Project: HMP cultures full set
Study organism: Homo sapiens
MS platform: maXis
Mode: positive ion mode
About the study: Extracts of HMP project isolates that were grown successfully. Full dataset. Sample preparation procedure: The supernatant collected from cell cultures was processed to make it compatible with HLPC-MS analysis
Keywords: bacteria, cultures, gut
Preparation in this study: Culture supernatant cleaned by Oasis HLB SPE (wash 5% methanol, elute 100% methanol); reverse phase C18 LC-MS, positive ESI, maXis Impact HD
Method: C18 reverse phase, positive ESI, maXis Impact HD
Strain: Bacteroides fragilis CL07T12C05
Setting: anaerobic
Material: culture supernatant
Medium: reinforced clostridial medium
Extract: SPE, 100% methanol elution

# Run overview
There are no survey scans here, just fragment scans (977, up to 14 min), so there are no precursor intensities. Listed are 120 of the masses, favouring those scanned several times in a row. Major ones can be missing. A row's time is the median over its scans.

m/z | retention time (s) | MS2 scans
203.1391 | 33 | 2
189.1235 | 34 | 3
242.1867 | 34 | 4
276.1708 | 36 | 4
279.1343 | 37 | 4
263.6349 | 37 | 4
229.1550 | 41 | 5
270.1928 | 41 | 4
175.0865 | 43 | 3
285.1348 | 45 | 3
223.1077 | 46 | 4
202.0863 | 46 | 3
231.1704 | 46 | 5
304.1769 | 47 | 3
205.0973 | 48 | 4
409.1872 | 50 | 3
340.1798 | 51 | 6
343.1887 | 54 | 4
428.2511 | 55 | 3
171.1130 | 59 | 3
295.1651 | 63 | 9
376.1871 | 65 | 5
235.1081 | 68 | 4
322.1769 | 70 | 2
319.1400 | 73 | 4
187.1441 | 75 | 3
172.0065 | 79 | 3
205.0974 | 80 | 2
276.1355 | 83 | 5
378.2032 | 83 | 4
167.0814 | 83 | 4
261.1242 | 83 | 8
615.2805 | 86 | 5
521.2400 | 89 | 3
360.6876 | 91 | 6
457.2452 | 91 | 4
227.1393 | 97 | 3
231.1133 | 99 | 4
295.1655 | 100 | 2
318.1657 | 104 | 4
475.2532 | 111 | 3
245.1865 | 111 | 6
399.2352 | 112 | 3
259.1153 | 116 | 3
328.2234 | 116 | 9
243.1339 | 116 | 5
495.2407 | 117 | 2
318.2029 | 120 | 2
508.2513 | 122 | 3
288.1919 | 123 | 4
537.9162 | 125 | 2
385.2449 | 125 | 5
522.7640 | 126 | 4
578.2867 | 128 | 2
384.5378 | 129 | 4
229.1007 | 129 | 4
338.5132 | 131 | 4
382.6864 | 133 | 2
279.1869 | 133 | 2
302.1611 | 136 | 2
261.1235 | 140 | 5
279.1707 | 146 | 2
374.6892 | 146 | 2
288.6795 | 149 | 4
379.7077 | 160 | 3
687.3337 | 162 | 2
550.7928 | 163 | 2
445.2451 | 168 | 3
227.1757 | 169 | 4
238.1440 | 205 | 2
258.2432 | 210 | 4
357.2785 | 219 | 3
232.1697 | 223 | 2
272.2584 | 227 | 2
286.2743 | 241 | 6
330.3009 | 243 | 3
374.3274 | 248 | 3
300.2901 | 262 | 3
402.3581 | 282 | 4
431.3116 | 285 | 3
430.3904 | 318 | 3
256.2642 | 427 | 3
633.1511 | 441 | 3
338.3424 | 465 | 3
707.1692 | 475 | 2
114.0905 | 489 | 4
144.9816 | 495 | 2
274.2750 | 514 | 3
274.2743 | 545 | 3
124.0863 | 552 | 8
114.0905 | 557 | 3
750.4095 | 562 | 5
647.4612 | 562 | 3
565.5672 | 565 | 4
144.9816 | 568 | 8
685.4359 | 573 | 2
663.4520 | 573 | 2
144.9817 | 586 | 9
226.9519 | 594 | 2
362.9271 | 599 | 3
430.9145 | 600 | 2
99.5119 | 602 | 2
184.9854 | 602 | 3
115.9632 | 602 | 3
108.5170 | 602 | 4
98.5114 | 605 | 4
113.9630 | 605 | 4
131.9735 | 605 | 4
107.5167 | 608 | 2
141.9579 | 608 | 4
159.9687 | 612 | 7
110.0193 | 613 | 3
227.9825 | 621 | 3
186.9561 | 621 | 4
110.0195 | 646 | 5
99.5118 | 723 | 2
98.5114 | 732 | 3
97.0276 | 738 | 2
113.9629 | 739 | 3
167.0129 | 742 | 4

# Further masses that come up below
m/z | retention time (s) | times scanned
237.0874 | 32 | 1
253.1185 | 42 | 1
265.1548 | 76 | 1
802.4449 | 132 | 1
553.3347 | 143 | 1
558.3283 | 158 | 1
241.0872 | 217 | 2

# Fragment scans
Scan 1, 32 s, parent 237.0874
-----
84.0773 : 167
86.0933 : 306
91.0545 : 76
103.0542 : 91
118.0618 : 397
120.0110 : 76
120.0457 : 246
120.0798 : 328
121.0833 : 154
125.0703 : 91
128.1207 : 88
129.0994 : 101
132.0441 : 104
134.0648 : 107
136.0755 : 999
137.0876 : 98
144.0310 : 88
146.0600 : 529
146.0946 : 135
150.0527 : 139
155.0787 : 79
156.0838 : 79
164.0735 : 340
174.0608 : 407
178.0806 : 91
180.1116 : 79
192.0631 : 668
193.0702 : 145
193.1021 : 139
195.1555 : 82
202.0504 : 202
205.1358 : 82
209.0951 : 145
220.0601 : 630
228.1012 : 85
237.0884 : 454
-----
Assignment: Peaks explained: 220.0601 C11H10NO4+, 136.0755 C8H10NO+. [M+H]+ of C11H12N2O4; best candidate, uncertain: Formylkynurenine, NC(CC(=O)c1ccccc1NC=O)C(=O)O.

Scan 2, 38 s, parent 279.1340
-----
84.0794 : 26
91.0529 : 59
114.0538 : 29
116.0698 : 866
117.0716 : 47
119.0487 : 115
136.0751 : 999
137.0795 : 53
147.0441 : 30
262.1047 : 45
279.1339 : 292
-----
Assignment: Assigned product ions: 136.0751 C8H10NO+, 116.0698 C5H10NO2+. tyrosyl-proline, C14H18N2O4, [M+H]+, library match (level 2). SMILES NC(Cc1ccc(O)cc1)C(=O)N1CCCC1C(=O)O

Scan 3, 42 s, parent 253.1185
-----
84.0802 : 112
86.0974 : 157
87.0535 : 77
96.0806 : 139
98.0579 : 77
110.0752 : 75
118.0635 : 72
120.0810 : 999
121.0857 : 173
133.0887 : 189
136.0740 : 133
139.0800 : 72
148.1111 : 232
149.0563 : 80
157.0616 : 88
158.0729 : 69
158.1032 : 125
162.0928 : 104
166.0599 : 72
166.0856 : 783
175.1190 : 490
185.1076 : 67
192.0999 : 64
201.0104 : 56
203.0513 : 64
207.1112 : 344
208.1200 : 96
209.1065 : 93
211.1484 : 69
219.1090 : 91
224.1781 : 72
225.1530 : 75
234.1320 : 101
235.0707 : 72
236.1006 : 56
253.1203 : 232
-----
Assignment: Peaks explained: 207.1112 C11H15N2O2+, 166.0856 C9H12NO2+, 120.0810 C8H10N+. [M+H]+ of C12H16N2O4; probably Ser-phe, NC(CO)C(=O)NC(Cc1ccccc1)C(=O)O or a near isomer.

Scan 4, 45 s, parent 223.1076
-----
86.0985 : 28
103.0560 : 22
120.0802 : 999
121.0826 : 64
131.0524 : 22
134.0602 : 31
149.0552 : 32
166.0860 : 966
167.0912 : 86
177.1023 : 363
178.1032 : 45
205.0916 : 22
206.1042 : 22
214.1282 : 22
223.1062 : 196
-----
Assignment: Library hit: Glycyl-L-phenylalanine; C11H14N2O3; [M+H]+; NCC(=O)NC(Cc1ccccc1)C(=O)O. Stereochemistry is not determined.

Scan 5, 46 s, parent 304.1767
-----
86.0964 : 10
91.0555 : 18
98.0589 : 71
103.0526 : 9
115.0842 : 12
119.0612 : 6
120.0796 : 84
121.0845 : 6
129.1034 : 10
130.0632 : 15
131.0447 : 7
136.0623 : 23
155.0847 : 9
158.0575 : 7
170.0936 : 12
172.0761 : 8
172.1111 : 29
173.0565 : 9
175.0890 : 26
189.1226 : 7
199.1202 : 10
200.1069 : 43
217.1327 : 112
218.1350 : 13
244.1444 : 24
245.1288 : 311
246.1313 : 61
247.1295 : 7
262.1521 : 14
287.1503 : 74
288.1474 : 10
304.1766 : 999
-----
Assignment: [M+H]+ of C15H21N5O2; probably N=C(N)NCCCC1NC(=O)C(Cc2ccccc2)NC1=O or a near isomer. Class: Carboxylic acids and derivatives.

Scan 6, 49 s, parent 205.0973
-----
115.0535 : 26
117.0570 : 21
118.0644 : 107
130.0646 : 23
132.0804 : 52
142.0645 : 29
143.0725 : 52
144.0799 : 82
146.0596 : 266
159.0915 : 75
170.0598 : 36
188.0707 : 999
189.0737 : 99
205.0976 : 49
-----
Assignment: [M+H]+ of Tryptophan (C11H12N2O2); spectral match. NC(Cc1c[nH]c2ccccc12)C(=O)O Ambiguous: O=C(O)CNCc1c[nH]c2ccccc12 fits too.

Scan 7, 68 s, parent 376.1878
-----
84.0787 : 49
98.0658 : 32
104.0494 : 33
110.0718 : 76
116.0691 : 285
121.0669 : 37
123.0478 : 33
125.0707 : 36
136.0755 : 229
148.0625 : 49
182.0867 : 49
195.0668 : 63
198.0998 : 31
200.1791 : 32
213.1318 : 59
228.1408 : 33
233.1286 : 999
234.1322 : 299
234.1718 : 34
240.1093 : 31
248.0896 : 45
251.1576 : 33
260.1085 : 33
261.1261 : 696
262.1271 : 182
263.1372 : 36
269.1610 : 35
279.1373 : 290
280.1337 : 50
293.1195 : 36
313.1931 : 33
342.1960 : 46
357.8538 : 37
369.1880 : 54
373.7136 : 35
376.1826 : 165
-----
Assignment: [M+H]+ of C19H25N3O5; probably Pro-Tyr-Pro, O=C(NC(Cc1ccc(O)cc1)C(=O)N1CCCC1C(=O)O)C1CCCN1 or a near isomer.

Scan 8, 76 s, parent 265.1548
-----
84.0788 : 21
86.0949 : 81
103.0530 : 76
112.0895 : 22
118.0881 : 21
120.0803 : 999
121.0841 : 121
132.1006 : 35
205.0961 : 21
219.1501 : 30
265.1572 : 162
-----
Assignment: Assigned ions: 120.0803 C8H10N+, 103.0530 C8H7+, 86.0949 C5H12N+. [M+H]+ of C14H20N2O3; probably Phenylalanylvaline, CC(C)C(NC(=O)C(N)Cc1ccccc1)C(=O)O or a near isomer. Class: Carboxylic acids and derivatives.

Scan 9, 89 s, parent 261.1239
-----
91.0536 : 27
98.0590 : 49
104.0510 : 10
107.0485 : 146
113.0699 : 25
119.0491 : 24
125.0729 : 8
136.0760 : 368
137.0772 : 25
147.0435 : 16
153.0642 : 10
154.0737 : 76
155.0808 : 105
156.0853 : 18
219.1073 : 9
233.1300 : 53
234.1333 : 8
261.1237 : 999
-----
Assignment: Formula C14H16N2O3, ion [M+H]+. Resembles cyclo(tyrosyl-prolyl) (O=C1C(Cc2ccc(O)cc2)N=C(O)C2CCCN12) but not peak for peak; possibly an isomer.

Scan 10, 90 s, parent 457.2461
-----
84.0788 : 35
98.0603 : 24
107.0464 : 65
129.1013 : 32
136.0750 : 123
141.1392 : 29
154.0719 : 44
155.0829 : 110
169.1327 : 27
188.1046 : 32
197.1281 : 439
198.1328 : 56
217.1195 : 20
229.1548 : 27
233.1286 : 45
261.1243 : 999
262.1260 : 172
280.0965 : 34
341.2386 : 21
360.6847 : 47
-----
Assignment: [M+H]+ of C24H32N4O5; a weak lead is Mabetailiamide, CC(C)C1NC(=O)C2CCCN2C(=O)C(Cc2ccc(O)cc2)NC(=O)C2CCCN2C1=O or something close to it.

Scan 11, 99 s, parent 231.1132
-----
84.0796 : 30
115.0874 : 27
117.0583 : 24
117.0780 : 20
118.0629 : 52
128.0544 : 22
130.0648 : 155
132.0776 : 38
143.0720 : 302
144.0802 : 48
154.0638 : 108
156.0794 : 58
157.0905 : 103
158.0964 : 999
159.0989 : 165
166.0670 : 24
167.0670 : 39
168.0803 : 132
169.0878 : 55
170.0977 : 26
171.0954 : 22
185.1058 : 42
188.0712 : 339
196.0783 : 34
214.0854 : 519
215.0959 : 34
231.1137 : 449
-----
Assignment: C13H14N2O2, seen as [M+H]+. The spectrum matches Tetrahydroharman-3-carboxylic acid, CC1NC(C(=O)O)Cc2c1[nH]c1ccccc21 (MSI level 2).

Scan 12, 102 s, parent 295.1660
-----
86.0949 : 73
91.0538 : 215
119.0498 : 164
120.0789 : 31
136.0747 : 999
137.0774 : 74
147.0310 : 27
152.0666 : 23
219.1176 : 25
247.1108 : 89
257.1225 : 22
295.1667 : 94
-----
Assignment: [M+H]+ of C15H22N2O4: H-Tyr-Leu-OH, CC(C)CC(NC(=O)C(N)Cc1ccc(O)cc1)C(=O)O, or an isomer much like it. Class: Carboxylic acids and derivatives.
Ranked candidates for C15H22N2O4 [M+H]+: H-Tyr-Leu-OH, CC(C)CC(NC(=O)C(N)Cc1ccc(O)cc1)C(=O)O: 0.39; H-Tyr-Ile-OH, CCC(C)C(NC(=O)C(N)Cc1ccc(O)cc1)C(=O)O: 0.09; other: 0.52

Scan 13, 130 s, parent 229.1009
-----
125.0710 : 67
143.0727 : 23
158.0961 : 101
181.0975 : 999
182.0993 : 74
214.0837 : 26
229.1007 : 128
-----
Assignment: Peaks explained: 181.0975 C9H13N2O2+, 125.0710 C6H9N2O+. [M+H]+ of C10H16N2O2S; a weak lead is cyclo(methionylpropyl), CSCCC1NC(=O)C2CCCN2C1=O or something close to it.

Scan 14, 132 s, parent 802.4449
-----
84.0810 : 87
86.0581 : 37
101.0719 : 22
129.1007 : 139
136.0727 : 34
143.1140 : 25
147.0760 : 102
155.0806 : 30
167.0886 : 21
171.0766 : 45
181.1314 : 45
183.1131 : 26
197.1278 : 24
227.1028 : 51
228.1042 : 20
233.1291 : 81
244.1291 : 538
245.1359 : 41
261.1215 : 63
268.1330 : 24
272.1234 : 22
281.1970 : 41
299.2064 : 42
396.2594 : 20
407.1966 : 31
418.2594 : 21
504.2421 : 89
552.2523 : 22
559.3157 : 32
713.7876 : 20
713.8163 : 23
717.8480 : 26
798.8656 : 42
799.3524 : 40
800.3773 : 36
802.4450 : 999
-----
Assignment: [M+H]+ of C38H59N9O10; a weak lead is CC(NC(=O)C(N)CCCCN)C(=O)NC(C(=O)N1CCCC1C(=O)NC(Cc1ccc(O)cc1)C(=O)N1CCCC1C(=O)NC(CCC(N)=O)C(=O)O)C(C)C or something close to it.

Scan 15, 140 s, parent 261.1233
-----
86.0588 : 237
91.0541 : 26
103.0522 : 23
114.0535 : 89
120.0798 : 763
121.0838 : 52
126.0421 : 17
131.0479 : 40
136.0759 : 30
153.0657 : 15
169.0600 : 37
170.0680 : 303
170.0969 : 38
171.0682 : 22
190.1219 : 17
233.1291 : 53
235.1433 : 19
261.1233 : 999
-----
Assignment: Tentative: cyclo(Phe-4-Hyp) (C14H16N2O3, [M+H]+), O=C1C(Cc2ccccc2)NC(=O)C2CC(O)CN12, or a close isomer.

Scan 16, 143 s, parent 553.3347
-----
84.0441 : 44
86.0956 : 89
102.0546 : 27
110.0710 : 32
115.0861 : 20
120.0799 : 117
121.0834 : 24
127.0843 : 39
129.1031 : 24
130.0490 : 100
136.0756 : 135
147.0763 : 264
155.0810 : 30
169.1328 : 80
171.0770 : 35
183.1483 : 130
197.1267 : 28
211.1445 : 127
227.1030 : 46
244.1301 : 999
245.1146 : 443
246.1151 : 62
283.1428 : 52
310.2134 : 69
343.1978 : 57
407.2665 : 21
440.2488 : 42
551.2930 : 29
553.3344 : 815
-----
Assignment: Peaks explained: 183.1483 C10H19N2O+, 147.0763 C5H11N2O3+, 136.0756 C8H10NO+. [M+H]+ of C26H44N6O7; a weak lead is CC(C)CC(N)C(=O)N1CCCC1C(=O)NC(C(=O)N1CCCC1C(=O)NC(CCC(N)=O)C(=O)O)C(C)C or something close to it.

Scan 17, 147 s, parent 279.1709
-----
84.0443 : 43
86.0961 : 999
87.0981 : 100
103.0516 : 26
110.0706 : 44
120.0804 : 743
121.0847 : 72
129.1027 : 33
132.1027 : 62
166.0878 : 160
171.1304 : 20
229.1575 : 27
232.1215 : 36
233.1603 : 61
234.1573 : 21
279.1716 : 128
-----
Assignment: Formula C15H22N2O3, ion [M+H]+. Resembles H-Leu-Phe-OH (CC(C)CC(N)C(=O)NC(Cc1ccccc1)C(=O)O) but not peak for peak; possibly an isomer.

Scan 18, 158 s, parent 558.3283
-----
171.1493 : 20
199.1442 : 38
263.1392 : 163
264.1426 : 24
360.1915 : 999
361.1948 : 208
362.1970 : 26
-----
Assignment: [M+H]+ of C29H43N5O6; probably CC(C)C(N)C(=O)NC(C(=O)N1CCCC1C(=O)N1CCCC1C(=O)NC(Cc1ccccc1)C(=O)O)C(C)C or a near isomer.

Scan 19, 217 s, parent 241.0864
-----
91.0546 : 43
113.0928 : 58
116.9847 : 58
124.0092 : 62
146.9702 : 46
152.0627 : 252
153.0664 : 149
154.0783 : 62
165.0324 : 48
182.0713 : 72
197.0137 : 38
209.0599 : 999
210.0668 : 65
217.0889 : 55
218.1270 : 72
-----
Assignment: Fragments: 209.0599 C14H9O2+, 91.0546 C7H7+. [M+H]+ of C15H12O3, probably Methyl 2-benzoylbenzoate, COC(=O)c1ccccc1C(=O)c1ccccc1.
Ranked candidates for C15H12O3 [M+H]+: Methyl 2-benzoylbenzoate, COC(=O)c1ccccc1C(=O)c1ccccc1: 0.75; other: 0.25

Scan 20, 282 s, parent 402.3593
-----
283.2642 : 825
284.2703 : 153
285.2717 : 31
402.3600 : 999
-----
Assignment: [M]+ of C23H48NO4; probably 2-hexadecanoyloxyethyl-bis(2-hydroxyethyl)-methylazanium, CCCCCCCCCCCCCCCC(=O)OCC[N+](C)(CCO)CCO or a near isomer.

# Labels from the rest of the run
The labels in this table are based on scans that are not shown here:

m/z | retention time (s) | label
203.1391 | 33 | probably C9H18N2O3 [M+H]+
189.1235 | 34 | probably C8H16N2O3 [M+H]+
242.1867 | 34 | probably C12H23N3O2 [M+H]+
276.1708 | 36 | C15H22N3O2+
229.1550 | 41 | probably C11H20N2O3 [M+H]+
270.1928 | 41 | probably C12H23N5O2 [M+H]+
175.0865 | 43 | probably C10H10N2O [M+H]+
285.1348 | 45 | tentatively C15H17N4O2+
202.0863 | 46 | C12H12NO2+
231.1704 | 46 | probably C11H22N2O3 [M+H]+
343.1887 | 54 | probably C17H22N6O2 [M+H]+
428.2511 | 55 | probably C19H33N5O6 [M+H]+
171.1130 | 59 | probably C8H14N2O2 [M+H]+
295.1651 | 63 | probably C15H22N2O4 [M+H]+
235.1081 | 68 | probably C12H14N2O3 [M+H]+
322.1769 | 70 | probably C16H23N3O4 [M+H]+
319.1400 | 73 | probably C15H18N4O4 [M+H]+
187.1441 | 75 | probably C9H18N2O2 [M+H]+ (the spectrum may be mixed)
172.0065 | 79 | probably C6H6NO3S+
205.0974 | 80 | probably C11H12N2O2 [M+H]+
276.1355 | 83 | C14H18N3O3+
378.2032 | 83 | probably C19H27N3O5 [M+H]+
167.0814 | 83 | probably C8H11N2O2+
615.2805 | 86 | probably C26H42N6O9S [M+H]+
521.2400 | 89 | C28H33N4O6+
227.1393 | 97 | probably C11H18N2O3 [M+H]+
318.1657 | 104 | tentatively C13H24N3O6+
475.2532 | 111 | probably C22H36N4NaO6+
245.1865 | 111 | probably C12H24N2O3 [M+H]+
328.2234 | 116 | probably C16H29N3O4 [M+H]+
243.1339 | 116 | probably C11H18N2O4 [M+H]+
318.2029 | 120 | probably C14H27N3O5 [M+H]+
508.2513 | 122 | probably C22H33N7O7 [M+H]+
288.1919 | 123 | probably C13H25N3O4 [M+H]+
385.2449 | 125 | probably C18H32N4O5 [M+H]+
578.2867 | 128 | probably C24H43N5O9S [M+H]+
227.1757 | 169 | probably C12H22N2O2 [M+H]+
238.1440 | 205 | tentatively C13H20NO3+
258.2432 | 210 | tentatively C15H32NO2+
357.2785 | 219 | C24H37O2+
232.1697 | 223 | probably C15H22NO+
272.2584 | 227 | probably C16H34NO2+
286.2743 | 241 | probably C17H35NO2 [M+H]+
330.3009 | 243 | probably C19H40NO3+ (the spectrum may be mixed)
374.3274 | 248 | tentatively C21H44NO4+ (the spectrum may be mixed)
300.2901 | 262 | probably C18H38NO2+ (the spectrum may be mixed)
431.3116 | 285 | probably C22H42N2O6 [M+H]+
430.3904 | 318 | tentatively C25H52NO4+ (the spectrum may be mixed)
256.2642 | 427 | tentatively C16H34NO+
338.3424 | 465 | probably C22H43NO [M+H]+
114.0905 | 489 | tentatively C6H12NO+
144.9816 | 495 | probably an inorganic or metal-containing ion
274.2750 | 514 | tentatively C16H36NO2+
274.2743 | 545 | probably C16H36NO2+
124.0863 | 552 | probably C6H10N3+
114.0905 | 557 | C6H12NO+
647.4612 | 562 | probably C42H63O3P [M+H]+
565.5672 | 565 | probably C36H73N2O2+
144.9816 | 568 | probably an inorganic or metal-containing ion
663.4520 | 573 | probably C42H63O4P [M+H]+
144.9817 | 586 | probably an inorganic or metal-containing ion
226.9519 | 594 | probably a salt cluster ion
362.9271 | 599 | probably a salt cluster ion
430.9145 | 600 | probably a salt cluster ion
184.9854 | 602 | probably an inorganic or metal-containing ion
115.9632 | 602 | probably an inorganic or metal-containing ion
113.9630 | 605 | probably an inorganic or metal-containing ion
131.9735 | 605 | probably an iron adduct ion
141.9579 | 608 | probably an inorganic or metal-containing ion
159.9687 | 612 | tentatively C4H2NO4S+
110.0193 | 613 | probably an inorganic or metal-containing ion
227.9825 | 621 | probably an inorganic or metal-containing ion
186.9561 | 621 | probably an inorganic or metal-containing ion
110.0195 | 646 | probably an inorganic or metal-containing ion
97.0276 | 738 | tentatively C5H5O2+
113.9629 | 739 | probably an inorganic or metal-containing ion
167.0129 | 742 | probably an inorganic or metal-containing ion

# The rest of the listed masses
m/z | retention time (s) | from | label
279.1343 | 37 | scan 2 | putatively tyrosyl-proline, C14H18N2O4 [M+H]+
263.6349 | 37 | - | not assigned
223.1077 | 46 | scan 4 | putatively Glycyl-L-phenylalanine, C11H14N2O3 [M+H]+
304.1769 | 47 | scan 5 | likely N=C(N)NCCCC1NC(=O)C(Cc2ccccc2)NC1=O or an isomer, C15H21N5O2 [M+H]+
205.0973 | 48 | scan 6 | putatively Tryptophan or an isomer, C11H12N2O2 [M+H]+
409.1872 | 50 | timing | probably [2M+H]+ of the molecule that gives 205.0973 (putatively Tryptophan or an isomer)
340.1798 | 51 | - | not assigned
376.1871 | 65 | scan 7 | likely Pro-Tyr-Pro or an isomer, C19H25N3O5 [M+H]+
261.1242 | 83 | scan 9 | tentatively cyclo(tyrosyl-prolyl) or an isomer, C14H16N2O3 [M+H]+
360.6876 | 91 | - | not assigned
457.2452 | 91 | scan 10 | tentatively Mabetailiamide or an isomer, C24H32N4O5 [M+H]+
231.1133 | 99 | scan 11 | putatively Tetrahydroharman-3-carboxylic acid, C13H14N2O2 [M+H]+
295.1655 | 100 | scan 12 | H-Tyr-Leu-OH or an isomer, C15H22N2O4 [M+H]+
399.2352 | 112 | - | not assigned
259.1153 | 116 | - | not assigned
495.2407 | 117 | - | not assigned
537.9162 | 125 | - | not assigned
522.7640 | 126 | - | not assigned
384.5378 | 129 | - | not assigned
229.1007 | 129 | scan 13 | tentatively cyclo(methionylpropyl) or an isomer, C10H16N2O2S [M+H]+
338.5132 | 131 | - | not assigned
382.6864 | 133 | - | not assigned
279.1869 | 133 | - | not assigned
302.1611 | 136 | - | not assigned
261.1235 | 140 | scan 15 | tentatively cyclo(Phe-4-Hyp) or an isomer, C14H16N2O3 [M+H]+
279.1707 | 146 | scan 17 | tentatively H-Leu-Phe-OH or an isomer, C15H22N2O3 [M+H]+
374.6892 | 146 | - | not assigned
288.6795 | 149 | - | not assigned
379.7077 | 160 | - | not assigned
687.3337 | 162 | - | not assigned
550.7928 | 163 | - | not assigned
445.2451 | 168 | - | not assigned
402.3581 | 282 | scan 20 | likely 2-hexadecanoyloxyethyl-bis(2-hydroxyethyl)-methylazanium or an isomer, C23H48NO4 [M]+, usually a lab contaminant
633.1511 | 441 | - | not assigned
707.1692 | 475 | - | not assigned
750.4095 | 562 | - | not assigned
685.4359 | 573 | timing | probably [M+Na]+ of the molecule that gives 663.4520 (C42H63O4P)
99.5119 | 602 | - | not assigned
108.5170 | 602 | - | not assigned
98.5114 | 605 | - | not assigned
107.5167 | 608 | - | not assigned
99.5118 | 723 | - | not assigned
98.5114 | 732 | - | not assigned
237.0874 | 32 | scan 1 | tentatively Formylkynurenine, C11H12N2O4 [M+H]+
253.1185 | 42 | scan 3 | likely Ser-phe or an isomer, C12H16N2O4 [M+H]+
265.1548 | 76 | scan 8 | likely Phenylalanylvaline or an isomer, C14H20N2O3 [M+H]+
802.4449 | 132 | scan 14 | tentatively CC(NC(=O)C(N)CCCCN)C(=O)NC(C(=O)N1CCCC1C(=O)NC(Cc1ccc(O)cc1)C(=O)N1CCCC1C(=O)NC(CCC(N)=O)C(=O)O)C(C)C or an isomer, C38H59N9O10 [M+H]+
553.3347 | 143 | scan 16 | tentatively CC(C)CC(N)C(=O)N1CCCC1C(=O)NC(C(=O)N1CCCC1C(=O)NC(CCC(N)=O)C(=O)O)C(C)C or an isomer, C26H44N6O7 [M+H]+
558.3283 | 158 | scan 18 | likely CC(C)C(N)C(=O)NC(C(=O)N1CCCC1C(=O)N1CCCC1C(=O)NC(Cc1ccccc1)C(=O)O)C(C)C or an isomer, C29H43N5O6 [M+H]+
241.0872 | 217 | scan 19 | likely Methyl 2-benzoylbenzoate, C15H12O3 [M+H]+, usually a lab contaminant

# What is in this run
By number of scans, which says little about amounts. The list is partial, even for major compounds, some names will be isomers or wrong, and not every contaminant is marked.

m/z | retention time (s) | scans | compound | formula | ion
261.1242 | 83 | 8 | tentatively cyclo(tyrosyl-prolyl) or an isomer | C14H16N2O3 | [M+H]+
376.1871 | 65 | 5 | likely Pro-Tyr-Pro or an isomer | C19H25N3O5 | [M+H]+
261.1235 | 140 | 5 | tentatively cyclo(Phe-4-Hyp) or an isomer | C14H16N2O3 | [M+H]+
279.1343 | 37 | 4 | putatively tyrosyl-proline | C14H18N2O4 | [M+H]+
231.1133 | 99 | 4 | putatively Tetrahydroharman-3-carboxylic acid | C13H14N2O2 | [M+H]+
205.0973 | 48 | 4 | putatively Tryptophan or an isomer | C11H12N2O2 | [M+H]+
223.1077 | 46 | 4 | putatively Glycyl-L-phenylalanine | C11H14N2O3 | [M+H]+
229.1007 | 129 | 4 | tentatively cyclo(methionylpropyl) or an isomer | C10H16N2O2S | [M+H]+
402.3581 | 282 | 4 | likely 2-hexadecanoyloxyethyl-bis(2-hydroxyethyl)-methylazanium or an isomer, usually a lab contaminant | C23H48NO4 | [M]+
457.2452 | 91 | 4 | tentatively Mabetailiamide or an isomer | C24H32N4O5 | [M+H]+
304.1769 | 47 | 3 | likely N=C(N)NCCCC1NC(=O)C(Cc2ccccc2)NC1=O or an isomer | C15H21N5O2 | [M+H]+
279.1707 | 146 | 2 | tentatively H-Leu-Phe-OH or an isomer | C15H22N2O3 | [M+H]+
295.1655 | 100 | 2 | H-Tyr-Leu-OH or an isomer | C15H22N2O4 | [M+H]+
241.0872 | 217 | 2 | likely Methyl 2-benzoylbenzoate, usually a lab contaminant | C15H12O3 | [M+H]+
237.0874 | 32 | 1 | tentatively Formylkynurenine | C11H12N2O4 | [M+H]+
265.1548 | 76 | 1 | likely Phenylalanylvaline or an isomer | C14H20N2O3 | [M+H]+
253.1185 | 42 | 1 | likely Ser-phe or an isomer | C12H16N2O4 | [M+H]+
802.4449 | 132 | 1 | tentatively CC(NC(=O)C(N)CCCCN)C(=O)NC(C(=O)N1CCCC1C(=O)NC(Cc1ccc(O)cc1)C(=O)N1CCCC1C(=O)NC(CCC(N)=O)C(=O)O)C(C)C or an isomer | C38H59N9O10 | [M+H]+
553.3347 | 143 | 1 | tentatively CC(C)CC(N)C(=O)N1CCCC1C(=O)NC(C(=O)N1CCCC1C(=O)NC(CCC(N)=O)C(=O)O)C(C)C or an isomer | C26H44N6O7 | [M+H]+
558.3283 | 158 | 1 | likely CC(C)C(N)C(=O)NC(C(=O)N1CCCC1C(=O)N1CCCC1C(=O)NC(Cc1ccccc1)C(=O)O)C(C)C or an isomer | C29H43N5O6 | [M+H]+